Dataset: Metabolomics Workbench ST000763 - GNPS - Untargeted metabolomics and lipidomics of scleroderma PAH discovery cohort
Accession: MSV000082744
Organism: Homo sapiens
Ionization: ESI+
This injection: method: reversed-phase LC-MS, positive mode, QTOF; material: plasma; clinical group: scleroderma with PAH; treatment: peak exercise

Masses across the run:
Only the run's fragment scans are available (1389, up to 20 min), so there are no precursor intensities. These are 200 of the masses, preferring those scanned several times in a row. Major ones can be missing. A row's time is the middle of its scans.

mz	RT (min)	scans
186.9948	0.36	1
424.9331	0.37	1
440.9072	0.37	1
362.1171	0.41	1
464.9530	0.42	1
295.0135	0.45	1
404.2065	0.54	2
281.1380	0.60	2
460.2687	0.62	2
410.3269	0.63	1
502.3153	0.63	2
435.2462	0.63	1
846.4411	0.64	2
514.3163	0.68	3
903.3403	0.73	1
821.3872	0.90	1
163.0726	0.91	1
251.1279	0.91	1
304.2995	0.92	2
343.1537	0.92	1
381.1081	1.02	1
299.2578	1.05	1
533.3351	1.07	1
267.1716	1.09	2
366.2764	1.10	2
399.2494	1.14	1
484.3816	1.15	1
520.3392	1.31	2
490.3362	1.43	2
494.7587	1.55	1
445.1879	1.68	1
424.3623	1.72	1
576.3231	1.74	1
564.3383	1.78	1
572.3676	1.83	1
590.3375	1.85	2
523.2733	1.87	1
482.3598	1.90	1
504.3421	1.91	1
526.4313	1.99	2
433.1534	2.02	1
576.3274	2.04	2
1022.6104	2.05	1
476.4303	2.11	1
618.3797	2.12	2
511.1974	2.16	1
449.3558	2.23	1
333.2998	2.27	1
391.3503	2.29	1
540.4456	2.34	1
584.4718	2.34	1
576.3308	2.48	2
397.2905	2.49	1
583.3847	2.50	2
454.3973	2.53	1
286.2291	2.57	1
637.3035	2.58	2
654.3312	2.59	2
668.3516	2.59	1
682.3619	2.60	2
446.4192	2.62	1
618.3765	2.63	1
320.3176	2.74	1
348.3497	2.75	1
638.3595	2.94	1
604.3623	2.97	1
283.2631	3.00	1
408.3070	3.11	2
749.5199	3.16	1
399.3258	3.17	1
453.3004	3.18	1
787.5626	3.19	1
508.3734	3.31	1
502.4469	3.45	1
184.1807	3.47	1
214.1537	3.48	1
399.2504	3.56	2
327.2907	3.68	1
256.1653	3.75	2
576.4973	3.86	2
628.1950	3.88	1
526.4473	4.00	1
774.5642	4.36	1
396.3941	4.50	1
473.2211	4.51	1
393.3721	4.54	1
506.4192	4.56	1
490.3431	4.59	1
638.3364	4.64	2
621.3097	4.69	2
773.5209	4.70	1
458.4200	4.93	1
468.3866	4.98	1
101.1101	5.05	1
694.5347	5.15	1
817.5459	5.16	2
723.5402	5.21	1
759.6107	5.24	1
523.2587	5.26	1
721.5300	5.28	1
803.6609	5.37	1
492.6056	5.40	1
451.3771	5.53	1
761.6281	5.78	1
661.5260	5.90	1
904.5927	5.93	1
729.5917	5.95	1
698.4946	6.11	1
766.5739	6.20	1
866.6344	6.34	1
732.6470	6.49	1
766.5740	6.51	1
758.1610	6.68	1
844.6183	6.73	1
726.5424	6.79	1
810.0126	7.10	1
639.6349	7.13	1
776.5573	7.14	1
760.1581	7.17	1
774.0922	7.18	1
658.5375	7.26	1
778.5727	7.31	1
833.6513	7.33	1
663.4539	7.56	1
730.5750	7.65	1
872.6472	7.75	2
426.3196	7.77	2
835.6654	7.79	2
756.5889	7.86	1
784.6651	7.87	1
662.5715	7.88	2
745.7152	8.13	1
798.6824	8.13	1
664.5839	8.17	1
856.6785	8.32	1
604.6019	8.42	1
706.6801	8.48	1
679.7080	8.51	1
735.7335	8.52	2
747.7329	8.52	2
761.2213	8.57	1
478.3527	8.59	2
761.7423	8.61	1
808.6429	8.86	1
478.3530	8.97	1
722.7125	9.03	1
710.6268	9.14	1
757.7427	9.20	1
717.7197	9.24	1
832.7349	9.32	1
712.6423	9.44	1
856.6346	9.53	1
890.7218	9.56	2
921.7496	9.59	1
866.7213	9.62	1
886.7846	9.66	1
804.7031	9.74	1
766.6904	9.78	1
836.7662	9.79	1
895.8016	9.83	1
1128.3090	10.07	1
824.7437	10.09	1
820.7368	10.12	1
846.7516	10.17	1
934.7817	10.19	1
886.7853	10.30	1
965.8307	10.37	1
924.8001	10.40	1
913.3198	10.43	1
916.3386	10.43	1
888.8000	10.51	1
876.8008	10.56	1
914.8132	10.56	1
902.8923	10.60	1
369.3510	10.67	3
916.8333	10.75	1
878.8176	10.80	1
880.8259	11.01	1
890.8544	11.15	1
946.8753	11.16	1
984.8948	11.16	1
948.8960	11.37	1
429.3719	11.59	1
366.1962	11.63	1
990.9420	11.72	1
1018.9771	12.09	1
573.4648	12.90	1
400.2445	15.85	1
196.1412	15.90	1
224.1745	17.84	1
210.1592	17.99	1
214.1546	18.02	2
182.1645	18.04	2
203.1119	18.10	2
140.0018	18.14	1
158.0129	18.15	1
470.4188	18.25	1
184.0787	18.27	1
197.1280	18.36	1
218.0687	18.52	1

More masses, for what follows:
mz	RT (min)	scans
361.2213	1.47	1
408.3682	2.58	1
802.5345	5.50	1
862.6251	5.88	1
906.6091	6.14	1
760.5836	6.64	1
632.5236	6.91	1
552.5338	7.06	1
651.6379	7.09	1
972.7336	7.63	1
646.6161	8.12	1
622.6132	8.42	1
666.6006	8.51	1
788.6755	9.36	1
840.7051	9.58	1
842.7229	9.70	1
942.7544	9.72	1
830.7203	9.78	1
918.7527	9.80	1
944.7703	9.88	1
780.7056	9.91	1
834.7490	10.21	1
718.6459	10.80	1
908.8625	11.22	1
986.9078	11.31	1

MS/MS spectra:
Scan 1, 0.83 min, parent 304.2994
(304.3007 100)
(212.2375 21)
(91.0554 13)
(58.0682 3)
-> Benzododecinium, CCCCCCCCCCCC[N+](C)(C)Cc1ccccc1 or a close isomer (C21H38N, [M]+). Confidence 0.90. Likely class: Benzene and substituted derivatives. A better scan would help confirm this.
Peak assignments:
304.3007 C21H38N+ precursor
212.2375 C14H30N+ (loss of C7H8)

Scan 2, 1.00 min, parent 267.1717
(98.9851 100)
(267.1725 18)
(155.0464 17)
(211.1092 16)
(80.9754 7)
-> [M+H]+ of C12H27O4P: Tributyl phosphate, CCCCOP(=O)(OCCCC)OCCCC. Confidence 0.92. Likely class: Organic phosphoric acids and derivatives.
Peak assignments:
267.1725 C12H28O4P+ precursor
211.1092 C8H20O4P+ (loss of C4H8)
155.0464 C4H12O4P+
98.9851 H4O4P+
Possible structures for C12H27O4P [M+H]+ (probability):
Tributyl phosphate, CCCCOP(=O)(OCCCC)OCCCC, p=92%
not listed, p=8%

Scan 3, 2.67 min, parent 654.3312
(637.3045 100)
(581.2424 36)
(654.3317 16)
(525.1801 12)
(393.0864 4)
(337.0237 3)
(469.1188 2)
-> Tentatively CC(C)(C)c1ccc(OP2(=O)OCC3(CO2)COP(=O)(Oc2ccc(C(C)(C)C)cc2C(C)(C)C)OC3)c(C(C)(C)C)c1 (C33H50O8P2, [M+NH4]+). Confidence 0.63.
Peak assignments:
654.3317 C33H54NO8P2+ precursor
637.3045 C33H51O8P2+ (loss of NH3)
581.2424 C29H43O8P2+ (loss of C4H11N)
525.1801 C25H35O8P2+
Possible structures for C33H50O8P2 [M+NH4]+ (probability):
CC(C)(C)c1ccc(OP2(=O)OCC3(CO2)COP(=O)(Oc2ccc(C(C)(C)C)cc2C(C)(C)C)OC3)c(C(C)(C)C)c1, p=63%
not listed, p=37%

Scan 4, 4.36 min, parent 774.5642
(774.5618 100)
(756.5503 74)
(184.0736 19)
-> Likely the lipid PC 34:2;O (C42H80NO9P, [M+H]+). Confidence 0.75.
Peak assignments:
774.5618 C42H81NO9P+ precursor
756.5503 C42H79NO8P+ (loss of H2O)
184.0736 C5H15NO4P+

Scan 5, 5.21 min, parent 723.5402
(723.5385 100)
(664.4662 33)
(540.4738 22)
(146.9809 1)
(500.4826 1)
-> Tentatively the lipid SM 34:2;O2 (C39H77N2O6P, [M+Na]+). Confidence 0.55.
Peak assignments:
723.5385 C39H77N2NaO6P+ precursor
664.4662 C36H68NNaO6P+ (loss of C3H9N)
540.4738 C34H63NNaO2+

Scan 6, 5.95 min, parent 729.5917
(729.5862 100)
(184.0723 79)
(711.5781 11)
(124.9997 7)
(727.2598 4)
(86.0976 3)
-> SM 36:2;O2, C41H81N2O6P, [M+H]+; sphingomyelin by its class-specific fragments.
Peak assignments:
729.5862 C41H82N2O6P+ precursor
711.5781 C41H80N2O5P+ (loss of H2O)
124.9997 C2H6O4P+

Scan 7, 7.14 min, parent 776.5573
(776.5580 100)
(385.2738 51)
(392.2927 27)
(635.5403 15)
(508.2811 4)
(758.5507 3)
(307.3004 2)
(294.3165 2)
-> Tentatively the lipid PE O-40:7 (C45H78NO7P, [M+H]+). Confidence 0.51.
Peak assignments:
776.5580 C45H79NO7P+ precursor
758.5507 C45H77NO6P+ (loss of H2O)
635.5403 C43H71O3+
508.2811 C27H43NO6P+
392.2927 C20H43NO4P+
307.3004 C21H39O+

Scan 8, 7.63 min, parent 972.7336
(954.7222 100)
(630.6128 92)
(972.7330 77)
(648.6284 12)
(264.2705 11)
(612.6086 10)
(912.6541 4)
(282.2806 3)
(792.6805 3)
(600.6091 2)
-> Lipid Hex2Cer 18:1;O2/24:1 (C54H101NO13, [M+H]+), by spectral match. Double-bond positions are not determined. Class: dihexosylceramide.
Peak assignments:
972.7330 C54H102NO13+ precursor
954.7222 C54H100NO12+ (loss of H2O)
612.6086 C42H78NO+
600.6091 C41H78NO+
282.2806 C18H36NO+
264.2705 C18H34N+

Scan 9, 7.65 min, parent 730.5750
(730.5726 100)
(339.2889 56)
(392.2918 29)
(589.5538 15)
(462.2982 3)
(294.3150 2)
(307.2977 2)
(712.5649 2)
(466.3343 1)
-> Tentatively the lipid PE O-36:2 (C41H80NO7P, [M+H]+). Confidence 0.55.
Peak assignments:
730.5726 C41H81NO7P+ precursor
589.5538 C39H73O3+
462.2982 C23H45NO6P+
392.2918 C20H43NO4P+
339.2889 C21H39O3+
294.3150 C20H40N+

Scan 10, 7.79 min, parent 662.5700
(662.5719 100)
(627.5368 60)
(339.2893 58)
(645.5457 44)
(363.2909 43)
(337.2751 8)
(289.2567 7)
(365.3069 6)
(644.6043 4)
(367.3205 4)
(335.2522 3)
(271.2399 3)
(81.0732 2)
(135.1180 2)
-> Lipid: DG 18:1_20:3 (C41H72O5, [M+NH4]+). Chain lengths come from the fragments; sn-positions and double-bond positions are open.
Peak assignments:
662.5719 C41H76NO5+ precursor
645.5457 C41H73O5+ (loss of NH3)
627.5368 C41H71O4+ (loss of H2O + NH3)
367.3205 C23H43O3+
365.3069 C23H41O3+
363.2909 C23H39O3+
339.2893 C21H39O3+
337.2751 C21H37O3+

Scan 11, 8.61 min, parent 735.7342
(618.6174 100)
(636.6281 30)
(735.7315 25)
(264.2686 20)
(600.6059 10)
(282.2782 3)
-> Tentatively the lipid Cer 47:2;O2 (C47H91NO3, [M+NH4]+). Confidence 0.69.
Peak assignments:
735.7315 C47H95N2O3+ precursor
636.6281 C41H82NO3+ (loss of C6H13N)
618.6174 C41H80NO2+
264.2686 C18H34N+

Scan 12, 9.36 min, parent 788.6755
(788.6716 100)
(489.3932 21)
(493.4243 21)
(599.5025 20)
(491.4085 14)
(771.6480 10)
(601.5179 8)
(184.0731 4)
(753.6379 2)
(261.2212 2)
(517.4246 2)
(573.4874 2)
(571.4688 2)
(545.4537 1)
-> Lipid: TG 46:4 (C49H86O6, [M+NH4]+).
Peak assignments:
788.6716 C49H90NO6+ precursor
771.6480 C49H87O6+ (loss of NH3)
753.6379 C49H85O5+ (loss of H2O + NH3)
601.5179 C39H69O4+
599.5025 C39H67O4+
573.4874 C37H65O4+
517.4246 C33H57O4+
493.4243 C31H57O4+
491.4085 C31H55O4+
489.3932 C31H53O4+
261.2212 C18H29O+

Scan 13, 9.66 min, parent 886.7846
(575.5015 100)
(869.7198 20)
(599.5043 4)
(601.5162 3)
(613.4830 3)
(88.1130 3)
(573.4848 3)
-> triacylglycerol; TG 53:4; C56H100O6; [M+NH4]+.
Peak assignments:
575.5015 C37H67O4+

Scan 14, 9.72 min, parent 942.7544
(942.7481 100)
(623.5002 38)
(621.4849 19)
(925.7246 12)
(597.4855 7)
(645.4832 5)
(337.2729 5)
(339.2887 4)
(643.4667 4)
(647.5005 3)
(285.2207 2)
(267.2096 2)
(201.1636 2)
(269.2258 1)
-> Level 3: TG 58:11 | C61H96O6 | [M+NH4]+.
Peak assignments:
942.7481 C61H100NO6+ precursor
925.7246 C61H97O6+ (loss of NH3)
647.5005 C43H67O4+
621.4849 C41H65O4+
597.4855 C39H65O4+
339.2887 C21H39O3+
337.2729 C21H37O3+
285.2207 C20H29O+
267.2096 C20H27+
201.1636 C15H21+

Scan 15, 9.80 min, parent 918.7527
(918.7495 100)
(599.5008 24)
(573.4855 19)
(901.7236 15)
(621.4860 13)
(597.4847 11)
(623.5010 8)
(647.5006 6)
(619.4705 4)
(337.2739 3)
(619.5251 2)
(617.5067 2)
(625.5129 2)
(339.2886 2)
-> triacylglycerol; TG 56:9; C59H96O6; [M+NH4]+.
Peak assignments:
918.7495 C59H100NO6+ precursor
647.5006 C43H67O4+
623.5010 C41H67O4+
621.4860 C41H65O4+
619.4705 C41H63O4+
599.5008 C39H67O4+
573.4855 C37H65O4+
339.2886 C21H39O3+
337.2739 C21H37O3+

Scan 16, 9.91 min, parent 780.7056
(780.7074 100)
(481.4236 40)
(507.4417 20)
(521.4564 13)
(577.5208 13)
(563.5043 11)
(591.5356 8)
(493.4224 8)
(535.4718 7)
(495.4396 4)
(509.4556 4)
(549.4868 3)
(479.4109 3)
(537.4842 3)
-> triacylglycerol; TG 45:1; C48H90O6; [M+NH4]+. Sum composition; the individual chains are not resolved.
Peak assignments:
780.7074 C48H94NO6+ precursor
591.5356 C38H71O4+
577.5208 C37H69O4+
563.5043 C36H67O4+
549.4868 C35H65O4+
535.4718 C34H63O4+
521.4564 C33H61O4+
509.4556 C32H61O4+
507.4417 C32H59O4+
495.4396 C31H59O4+
481.4236 C30H57O4+
479.4109 C30H55O4+

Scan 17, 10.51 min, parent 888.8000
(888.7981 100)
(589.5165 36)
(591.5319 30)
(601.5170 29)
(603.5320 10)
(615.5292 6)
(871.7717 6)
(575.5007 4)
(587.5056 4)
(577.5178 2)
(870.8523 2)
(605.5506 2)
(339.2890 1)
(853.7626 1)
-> Level 3: TG 53:3 | C56H102O6 | [M+NH4]+.
Peak assignments:
888.7981 C56H106NO6+ precursor
871.7717 C56H103O6+ (loss of NH3)
605.5506 C39H73O4+
603.5320 C39H71O4+
601.5170 C39H69O4+
591.5319 C38H71O4+
589.5165 C38H69O4+
587.5056 C38H67O4+
577.5178 C37H69O4+
575.5007 C37H67O4+

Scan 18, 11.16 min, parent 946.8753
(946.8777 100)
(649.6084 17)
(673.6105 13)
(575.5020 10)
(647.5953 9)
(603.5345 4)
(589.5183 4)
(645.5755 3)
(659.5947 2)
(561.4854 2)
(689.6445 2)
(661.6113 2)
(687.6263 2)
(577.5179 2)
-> triacylglycerol; TG 57:2; C60H112O6; [M+NH4]+.
Peak assignments:
946.8777 C60H116NO6+ precursor
689.6445 C45H85O4+
687.6263 C45H83O4+
673.6105 C44H81O4+
661.6113 C43H81O4+
659.5947 C43H79O4+
647.5953 C42H79O4+
603.5345 C39H71O4+
589.5183 C38H69O4+
577.5179 C37H69O4+
575.5020 C37H67O4+
561.4854 C36H65O4+

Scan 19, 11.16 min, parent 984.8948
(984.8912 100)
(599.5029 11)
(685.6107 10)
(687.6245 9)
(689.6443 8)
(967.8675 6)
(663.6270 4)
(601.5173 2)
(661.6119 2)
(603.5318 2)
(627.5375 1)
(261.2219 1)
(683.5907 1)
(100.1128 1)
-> triacylglycerol; TG 60:4; C63H114O6; [M+NH4]+.
Peak assignments:
984.8912 C63H118NO6+ precursor
967.8675 C63H115O6+ (loss of NH3)
689.6443 C45H85O4+
685.6107 C45H81O4+
663.6270 C43H83O4+
661.6119 C43H81O4+
627.5375 C41H71O4+
603.5318 C39H71O4+
601.5173 C39H69O4+
599.5029 C39H67O4+
261.2219 C18H29O+
100.1128 C6H14N+

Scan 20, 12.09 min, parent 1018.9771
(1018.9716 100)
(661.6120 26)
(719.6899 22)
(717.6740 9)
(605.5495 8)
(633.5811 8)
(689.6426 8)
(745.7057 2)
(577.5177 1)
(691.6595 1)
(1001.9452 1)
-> [M+NH4]+ of TG 62:1, C65H124O6 (rule-based lipid annotation). Only the total of carbons and double bonds is known.
Peak assignments:
1018.9716 C65H128NO6+ precursor
745.7057 C49H93O4+
719.6899 C47H91O4+
717.6740 C47H89O4+
689.6426 C45H85O4+
661.6120 C43H81O4+
633.5811 C41H77O4+
605.5495 C39H73O4+
577.5177 C37H69O4+

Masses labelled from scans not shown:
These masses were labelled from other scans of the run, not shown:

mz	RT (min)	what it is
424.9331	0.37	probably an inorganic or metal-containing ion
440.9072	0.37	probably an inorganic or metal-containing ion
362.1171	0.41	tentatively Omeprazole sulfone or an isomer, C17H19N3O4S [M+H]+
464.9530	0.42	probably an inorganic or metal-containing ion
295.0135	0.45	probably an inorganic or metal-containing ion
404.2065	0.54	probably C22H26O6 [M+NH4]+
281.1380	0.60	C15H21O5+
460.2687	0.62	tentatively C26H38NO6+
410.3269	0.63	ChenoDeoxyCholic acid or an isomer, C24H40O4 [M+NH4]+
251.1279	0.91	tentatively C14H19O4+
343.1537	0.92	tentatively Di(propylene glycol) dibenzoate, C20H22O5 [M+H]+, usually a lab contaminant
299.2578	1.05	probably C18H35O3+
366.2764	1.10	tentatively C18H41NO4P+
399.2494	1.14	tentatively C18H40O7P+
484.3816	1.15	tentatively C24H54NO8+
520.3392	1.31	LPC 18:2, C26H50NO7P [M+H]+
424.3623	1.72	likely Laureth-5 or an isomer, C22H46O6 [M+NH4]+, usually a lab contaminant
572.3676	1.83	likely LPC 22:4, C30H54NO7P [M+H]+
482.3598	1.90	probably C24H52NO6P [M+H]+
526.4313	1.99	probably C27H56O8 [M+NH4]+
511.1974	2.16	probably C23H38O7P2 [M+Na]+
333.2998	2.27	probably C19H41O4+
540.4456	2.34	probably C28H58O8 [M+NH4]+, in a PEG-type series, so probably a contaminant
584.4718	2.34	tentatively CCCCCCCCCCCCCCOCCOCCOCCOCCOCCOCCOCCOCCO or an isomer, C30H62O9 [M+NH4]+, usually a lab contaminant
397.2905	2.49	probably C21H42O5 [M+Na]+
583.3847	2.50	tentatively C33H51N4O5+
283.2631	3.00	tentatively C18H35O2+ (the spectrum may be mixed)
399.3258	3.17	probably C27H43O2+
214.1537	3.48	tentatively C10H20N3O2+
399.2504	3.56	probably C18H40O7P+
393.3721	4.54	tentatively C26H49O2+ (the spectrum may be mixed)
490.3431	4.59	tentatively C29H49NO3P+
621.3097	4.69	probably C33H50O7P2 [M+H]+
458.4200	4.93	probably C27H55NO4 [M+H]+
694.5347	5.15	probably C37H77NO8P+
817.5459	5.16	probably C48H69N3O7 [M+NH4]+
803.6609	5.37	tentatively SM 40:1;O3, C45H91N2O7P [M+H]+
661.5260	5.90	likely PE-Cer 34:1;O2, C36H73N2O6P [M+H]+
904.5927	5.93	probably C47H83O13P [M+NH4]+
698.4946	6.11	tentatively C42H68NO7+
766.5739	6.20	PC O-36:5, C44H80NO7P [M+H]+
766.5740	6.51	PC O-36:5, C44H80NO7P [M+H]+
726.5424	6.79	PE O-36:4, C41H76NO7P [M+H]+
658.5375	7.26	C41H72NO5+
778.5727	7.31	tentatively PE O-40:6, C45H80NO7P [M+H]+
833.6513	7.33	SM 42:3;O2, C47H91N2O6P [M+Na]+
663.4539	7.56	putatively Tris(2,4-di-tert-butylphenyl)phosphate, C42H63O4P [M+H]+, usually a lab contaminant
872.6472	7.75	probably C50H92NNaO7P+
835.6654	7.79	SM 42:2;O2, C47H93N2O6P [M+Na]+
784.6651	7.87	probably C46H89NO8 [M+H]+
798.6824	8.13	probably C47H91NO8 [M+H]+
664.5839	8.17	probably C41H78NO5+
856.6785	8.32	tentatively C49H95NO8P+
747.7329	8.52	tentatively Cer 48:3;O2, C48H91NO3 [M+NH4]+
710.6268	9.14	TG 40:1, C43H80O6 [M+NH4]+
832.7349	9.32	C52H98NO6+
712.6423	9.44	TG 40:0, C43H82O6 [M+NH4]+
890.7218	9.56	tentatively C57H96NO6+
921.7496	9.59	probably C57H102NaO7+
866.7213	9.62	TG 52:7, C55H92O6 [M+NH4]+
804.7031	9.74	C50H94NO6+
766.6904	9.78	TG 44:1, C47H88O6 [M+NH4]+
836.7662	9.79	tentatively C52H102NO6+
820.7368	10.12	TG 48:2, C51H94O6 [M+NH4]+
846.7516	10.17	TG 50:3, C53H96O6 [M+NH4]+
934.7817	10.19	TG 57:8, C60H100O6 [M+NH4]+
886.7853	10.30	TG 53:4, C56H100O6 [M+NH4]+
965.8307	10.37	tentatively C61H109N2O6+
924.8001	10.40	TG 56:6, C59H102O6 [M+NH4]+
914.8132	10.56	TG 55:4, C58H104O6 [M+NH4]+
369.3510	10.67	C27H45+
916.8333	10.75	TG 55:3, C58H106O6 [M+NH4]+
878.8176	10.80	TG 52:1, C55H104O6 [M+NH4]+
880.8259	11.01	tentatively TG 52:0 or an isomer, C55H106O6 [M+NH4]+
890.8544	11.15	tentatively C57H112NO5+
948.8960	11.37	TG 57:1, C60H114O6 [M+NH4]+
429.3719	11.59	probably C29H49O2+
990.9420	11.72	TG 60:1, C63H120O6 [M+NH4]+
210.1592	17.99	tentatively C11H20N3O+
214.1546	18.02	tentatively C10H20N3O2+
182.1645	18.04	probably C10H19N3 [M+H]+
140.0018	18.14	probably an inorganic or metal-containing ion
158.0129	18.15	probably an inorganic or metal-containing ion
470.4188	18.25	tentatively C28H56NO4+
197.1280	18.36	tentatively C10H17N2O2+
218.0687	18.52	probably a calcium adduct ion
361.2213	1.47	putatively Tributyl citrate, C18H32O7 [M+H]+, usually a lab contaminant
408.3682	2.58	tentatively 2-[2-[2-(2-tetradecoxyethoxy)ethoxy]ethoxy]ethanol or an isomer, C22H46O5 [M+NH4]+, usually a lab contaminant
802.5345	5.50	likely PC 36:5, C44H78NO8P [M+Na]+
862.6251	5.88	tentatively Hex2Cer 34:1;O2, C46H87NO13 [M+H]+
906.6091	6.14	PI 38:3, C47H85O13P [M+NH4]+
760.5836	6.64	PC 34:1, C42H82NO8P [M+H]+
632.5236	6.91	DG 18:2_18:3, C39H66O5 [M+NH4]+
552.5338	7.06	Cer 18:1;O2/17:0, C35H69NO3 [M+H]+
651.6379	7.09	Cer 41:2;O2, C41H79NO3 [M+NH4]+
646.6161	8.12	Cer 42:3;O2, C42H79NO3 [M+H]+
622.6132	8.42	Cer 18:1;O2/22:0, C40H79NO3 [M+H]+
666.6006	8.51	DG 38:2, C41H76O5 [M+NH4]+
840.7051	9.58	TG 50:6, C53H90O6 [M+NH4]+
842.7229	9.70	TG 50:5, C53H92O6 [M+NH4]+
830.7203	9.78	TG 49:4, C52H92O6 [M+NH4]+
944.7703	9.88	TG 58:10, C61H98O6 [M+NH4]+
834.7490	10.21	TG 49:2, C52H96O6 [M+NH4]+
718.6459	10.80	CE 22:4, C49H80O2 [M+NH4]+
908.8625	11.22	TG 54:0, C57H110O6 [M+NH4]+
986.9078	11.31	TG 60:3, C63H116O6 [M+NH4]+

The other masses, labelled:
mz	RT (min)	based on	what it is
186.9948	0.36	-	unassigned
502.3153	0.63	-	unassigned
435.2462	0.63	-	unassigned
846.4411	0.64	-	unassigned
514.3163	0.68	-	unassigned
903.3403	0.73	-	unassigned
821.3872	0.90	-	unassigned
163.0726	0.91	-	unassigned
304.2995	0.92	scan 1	likely Benzododecinium or an isomer, C21H38N [M]+, usually a lab contaminant
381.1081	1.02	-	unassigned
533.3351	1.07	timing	probably [2M+H]+ of the molecule that gives 267.1716 (Tributyl phosphate), usually a lab contaminant
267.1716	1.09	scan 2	Tributyl phosphate, C12H27O4P [M+H]+, usually a lab contaminant
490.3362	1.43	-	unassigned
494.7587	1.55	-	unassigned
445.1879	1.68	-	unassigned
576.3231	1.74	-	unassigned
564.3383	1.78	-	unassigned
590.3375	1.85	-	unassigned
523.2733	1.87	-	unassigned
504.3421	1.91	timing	probably [M+Na]+ of the molecule that gives 482.3598 (C24H52NO6P)
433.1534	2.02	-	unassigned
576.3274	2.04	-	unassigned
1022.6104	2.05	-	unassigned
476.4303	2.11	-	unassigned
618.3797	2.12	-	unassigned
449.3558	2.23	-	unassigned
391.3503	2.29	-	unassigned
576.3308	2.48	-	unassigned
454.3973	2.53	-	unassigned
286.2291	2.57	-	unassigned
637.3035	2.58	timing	probably [M+H]+ of the molecule that gives 654.3312 (C33H50O8P2), usually a lab contaminant
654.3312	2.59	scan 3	tentatively CC(C)(C)c1ccc(OP2(=O)OCC3(CO2)COP(=O)(Oc2ccc(C(C)(C)C)cc2C(C)(C)C)OC3)c(C(C)(C)C)c1, C33H50O8P2 [M+NH4]+, usually a lab contaminant
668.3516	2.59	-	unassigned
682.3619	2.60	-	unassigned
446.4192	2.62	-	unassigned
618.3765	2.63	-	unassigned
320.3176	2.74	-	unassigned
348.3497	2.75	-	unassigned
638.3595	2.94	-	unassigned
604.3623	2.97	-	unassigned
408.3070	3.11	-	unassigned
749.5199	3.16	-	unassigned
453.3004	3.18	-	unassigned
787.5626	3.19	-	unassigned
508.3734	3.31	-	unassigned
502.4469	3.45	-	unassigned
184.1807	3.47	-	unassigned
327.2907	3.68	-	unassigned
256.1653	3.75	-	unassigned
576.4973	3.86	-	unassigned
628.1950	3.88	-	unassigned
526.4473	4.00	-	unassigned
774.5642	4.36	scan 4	likely PC 34:2;O, C42H80NO9P [M+H]+
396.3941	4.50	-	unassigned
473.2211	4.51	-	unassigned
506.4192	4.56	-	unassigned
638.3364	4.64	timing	probably [M+NH4]+ of the molecule that gives 621.3097 (C33H50O7P2)
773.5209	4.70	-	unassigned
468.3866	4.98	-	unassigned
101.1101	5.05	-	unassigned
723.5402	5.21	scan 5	tentatively SM 34:2;O2, C39H77N2O6P [M+Na]+
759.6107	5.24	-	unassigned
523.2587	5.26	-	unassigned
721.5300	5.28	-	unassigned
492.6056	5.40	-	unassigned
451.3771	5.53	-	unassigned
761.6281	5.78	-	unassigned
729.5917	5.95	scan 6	SM 36:2;O2, C41H81N2O6P [M+H]+
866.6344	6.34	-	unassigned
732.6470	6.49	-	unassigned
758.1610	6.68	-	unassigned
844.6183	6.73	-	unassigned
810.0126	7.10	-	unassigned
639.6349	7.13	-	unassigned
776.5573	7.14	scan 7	tentatively PE O-40:7, C45H78NO7P [M+H]+
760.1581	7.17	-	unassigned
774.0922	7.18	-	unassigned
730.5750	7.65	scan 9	tentatively PE O-36:2, C41H80NO7P [M+H]+
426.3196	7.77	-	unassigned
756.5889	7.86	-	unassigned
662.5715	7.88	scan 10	DG 18:1_20:3, C41H72O5 [M+NH4]+
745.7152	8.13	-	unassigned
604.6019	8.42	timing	probably [M+H-H2O]+ of the molecule that gives 622.6132 (Cer 18:1;O2/22:0)
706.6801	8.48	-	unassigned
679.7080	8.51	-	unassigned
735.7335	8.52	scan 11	tentatively Cer 47:2;O2, C47H91NO3 [M+NH4]+
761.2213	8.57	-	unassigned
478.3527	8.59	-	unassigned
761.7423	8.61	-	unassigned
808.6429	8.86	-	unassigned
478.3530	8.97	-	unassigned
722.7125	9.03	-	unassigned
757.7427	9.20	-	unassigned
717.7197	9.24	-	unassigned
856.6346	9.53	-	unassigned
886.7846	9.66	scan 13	TG 53:4, C56H100O6 [M+NH4]+
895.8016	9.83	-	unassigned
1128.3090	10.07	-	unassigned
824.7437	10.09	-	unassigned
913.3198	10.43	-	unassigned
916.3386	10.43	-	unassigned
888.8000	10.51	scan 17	TG 53:3, C56H102O6 [M+NH4]+
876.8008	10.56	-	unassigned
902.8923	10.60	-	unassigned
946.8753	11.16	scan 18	TG 57:2, C60H112O6 [M+NH4]+
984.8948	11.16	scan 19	TG 60:4, C63H114O6 [M+NH4]+
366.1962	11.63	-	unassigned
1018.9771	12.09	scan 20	TG 62:1, C65H124O6 [M+NH4]+
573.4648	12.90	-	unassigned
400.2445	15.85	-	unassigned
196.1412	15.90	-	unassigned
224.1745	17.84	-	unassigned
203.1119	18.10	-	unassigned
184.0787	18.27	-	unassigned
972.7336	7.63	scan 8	putatively Hex2Cer 18:1;O2/24:1, C54H101NO13 [M+H]+
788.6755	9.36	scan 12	TG 46:4, C49H86O6 [M+NH4]+
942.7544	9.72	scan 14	TG 58:11, C61H96O6 [M+NH4]+
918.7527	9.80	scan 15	TG 56:9, C59H96O6 [M+NH4]+
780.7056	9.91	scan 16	TG 45:1, C48H90O6 [M+NH4]+

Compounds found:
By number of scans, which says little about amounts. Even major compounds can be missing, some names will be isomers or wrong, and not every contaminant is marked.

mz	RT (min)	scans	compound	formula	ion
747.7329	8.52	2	tentatively Cer 48:3;O2	C48H91NO3	[M+NH4]+
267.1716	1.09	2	Tributyl phosphate, usually a lab contaminant	C12H27O4P	[M+H]+
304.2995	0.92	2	likely Benzododecinium or an isomer, usually a lab contaminant	C21H38N	[M]+
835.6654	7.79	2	SM 42:2;O2	C47H93N2O6P	[M+Na]+
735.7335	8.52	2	tentatively Cer 47:2;O2	C47H91NO3	[M+NH4]+
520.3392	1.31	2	LPC 18:2	C26H50NO7P	[M+H]+
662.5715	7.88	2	DG 18:1_20:3	C41H72O5	[M+NH4]+
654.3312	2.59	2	tentatively CC(C)(C)c1ccc(OP2(=O)OCC3(CO2)COP(=O)(Oc2ccc(C(C)(C)C)cc2C(C)(C)C)OC3)c(C(C)(C)C)c1, usually a lab contaminant	C33H50O8P2	[M+NH4]+
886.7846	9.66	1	TG 53:4	C56H100O6	[M+NH4]+
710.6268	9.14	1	TG 40:1	C43H80O6	[M+NH4]+
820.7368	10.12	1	TG 48:2	C51H94O6	[M+NH4]+
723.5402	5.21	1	tentatively SM 34:2;O2	C39H77N2O6P	[M+Na]+
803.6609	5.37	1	tentatively SM 40:1;O3	C45H91N2O7P	[M+H]+
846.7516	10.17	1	TG 50:3	C53H96O6	[M+NH4]+
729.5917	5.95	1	SM 36:2;O2	C41H81N2O6P	[M+H]+
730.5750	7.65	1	tentatively PE O-36:2	C41H80NO7P	[M+H]+
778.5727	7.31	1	tentatively PE O-40:6	C45H80NO7P	[M+H]+
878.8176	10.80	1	TG 52:1	C55H104O6	[M+NH4]+
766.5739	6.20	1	PC O-36:5	C44H80NO7P	[M+H]+
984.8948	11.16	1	TG 60:4	C63H114O6	[M+NH4]+
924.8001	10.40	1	TG 56:6	C59H102O6	[M+NH4]+
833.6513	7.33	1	SM 42:3;O2	C47H91N2O6P	[M+Na]+
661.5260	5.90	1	likely PE-Cer 34:1;O2	C36H73N2O6P	[M+H]+
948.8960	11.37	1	TG 57:1	C60H114O6	[M+NH4]+
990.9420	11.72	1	TG 60:1	C63H120O6	[M+NH4]+
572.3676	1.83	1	likely LPC 22:4	C30H54NO7P	[M+H]+
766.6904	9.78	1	TG 44:1	C47H88O6	[M+NH4]+
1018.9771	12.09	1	TG 62:1	C65H124O6	[M+NH4]+
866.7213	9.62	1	TG 52:7	C55H92O6	[M+NH4]+
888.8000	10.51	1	TG 53:3	C56H102O6	[M+NH4]+
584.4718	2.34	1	tentatively CCCCCCCCCCCCCCOCCOCCOCCOCCOCCOCCOCCOCCO or an isomer, usually a lab contaminant	C30H62O9	[M+NH4]+
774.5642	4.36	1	likely PC 34:2;O	C42H80NO9P	[M+H]+
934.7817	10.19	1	TG 57:8	C60H100O6	[M+NH4]+
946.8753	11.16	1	TG 57:2	C60H112O6	[M+NH4]+
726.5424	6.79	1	PE O-36:4	C41H76NO7P	[M+H]+
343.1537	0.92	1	tentatively Di(propylene glycol) dibenzoate, usually a lab contaminant	C20H22O5	[M+H]+
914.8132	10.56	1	TG 55:4	C58H104O6	[M+NH4]+
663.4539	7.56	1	putatively Tris(2,4-di-tert-butylphenyl)phosphate, usually a lab contaminant	C42H63O4P	[M+H]+
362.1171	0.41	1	tentatively Omeprazole sulfone or an isomer	C17H19N3O4S	[M+H]+
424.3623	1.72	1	likely Laureth-5 or an isomer, usually a lab contaminant	C22H46O6	[M+NH4]+
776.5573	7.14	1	tentatively PE O-40:7	C45H78NO7P	[M+H]+
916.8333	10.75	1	TG 55:3	C58H106O6	[M+NH4]+
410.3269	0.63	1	ChenoDeoxyCholic acid or an isomer	C24H40O4	[M+NH4]+
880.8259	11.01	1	tentatively TG 52:0 or an isomer	C55H106O6	[M+NH4]+
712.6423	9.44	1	TG 40:0	C43H82O6	[M+NH4]+
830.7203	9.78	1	TG 49:4	C52H92O6	[M+NH4]+
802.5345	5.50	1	likely PC 36:5	C44H78NO8P	[M+Na]+
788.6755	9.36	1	TG 46:4	C49H86O6	[M+NH4]+
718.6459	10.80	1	CE 22:4	C49H80O2	[M+NH4]+
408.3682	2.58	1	tentatively 2-[2-[2-(2-tetradecoxyethoxy)ethoxy]ethoxy]ethanol or an isomer, usually a lab contaminant	C22H46O5	[M+NH4]+
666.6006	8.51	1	DG 38:2	C41H76O5	[M+NH4]+
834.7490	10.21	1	TG 49:2	C52H96O6	[M+NH4]+
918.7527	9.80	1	TG 56:9	C59H96O6	[M+NH4]+
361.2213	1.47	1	putatively Tributyl citrate, usually a lab contaminant	C18H32O7	[M+H]+
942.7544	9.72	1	TG 58:11	C61H96O6	[M+NH4]+
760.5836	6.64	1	PC 34:1	C42H82NO8P	[M+H]+
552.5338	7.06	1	Cer 18:1;O2/17:0	C35H69NO3	[M+H]+
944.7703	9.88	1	TG 58:10	C61H98O6	[M+NH4]+
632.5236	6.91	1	DG 18:2_18:3	C39H66O5	[M+NH4]+
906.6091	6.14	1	PI 38:3	C47H85O13P	[M+NH4]+
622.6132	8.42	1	Cer 18:1;O2/22:0	C40H79NO3	[M+H]+
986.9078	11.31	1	TG 60:3	C63H116O6	[M+NH4]+
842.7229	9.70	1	TG 50:5	C53H92O6	[M+NH4]+
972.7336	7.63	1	putatively Hex2Cer 18:1;O2/24:1	C54H101NO13	[M+H]+
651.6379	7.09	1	Cer 41:2;O2	C41H79NO3	[M+NH4]+
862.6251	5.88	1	tentatively Hex2Cer 34:1;O2	C46H87NO13	[M+H]+
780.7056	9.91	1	TG 45:1	C48H90O6	[M+NH4]+
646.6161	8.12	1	Cer 42:3;O2	C42H79NO3	[M+H]+
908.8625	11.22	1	TG 54:0	C57H110O6	[M+NH4]+
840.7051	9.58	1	TG 50:6	C53H90O6	[M+NH4]+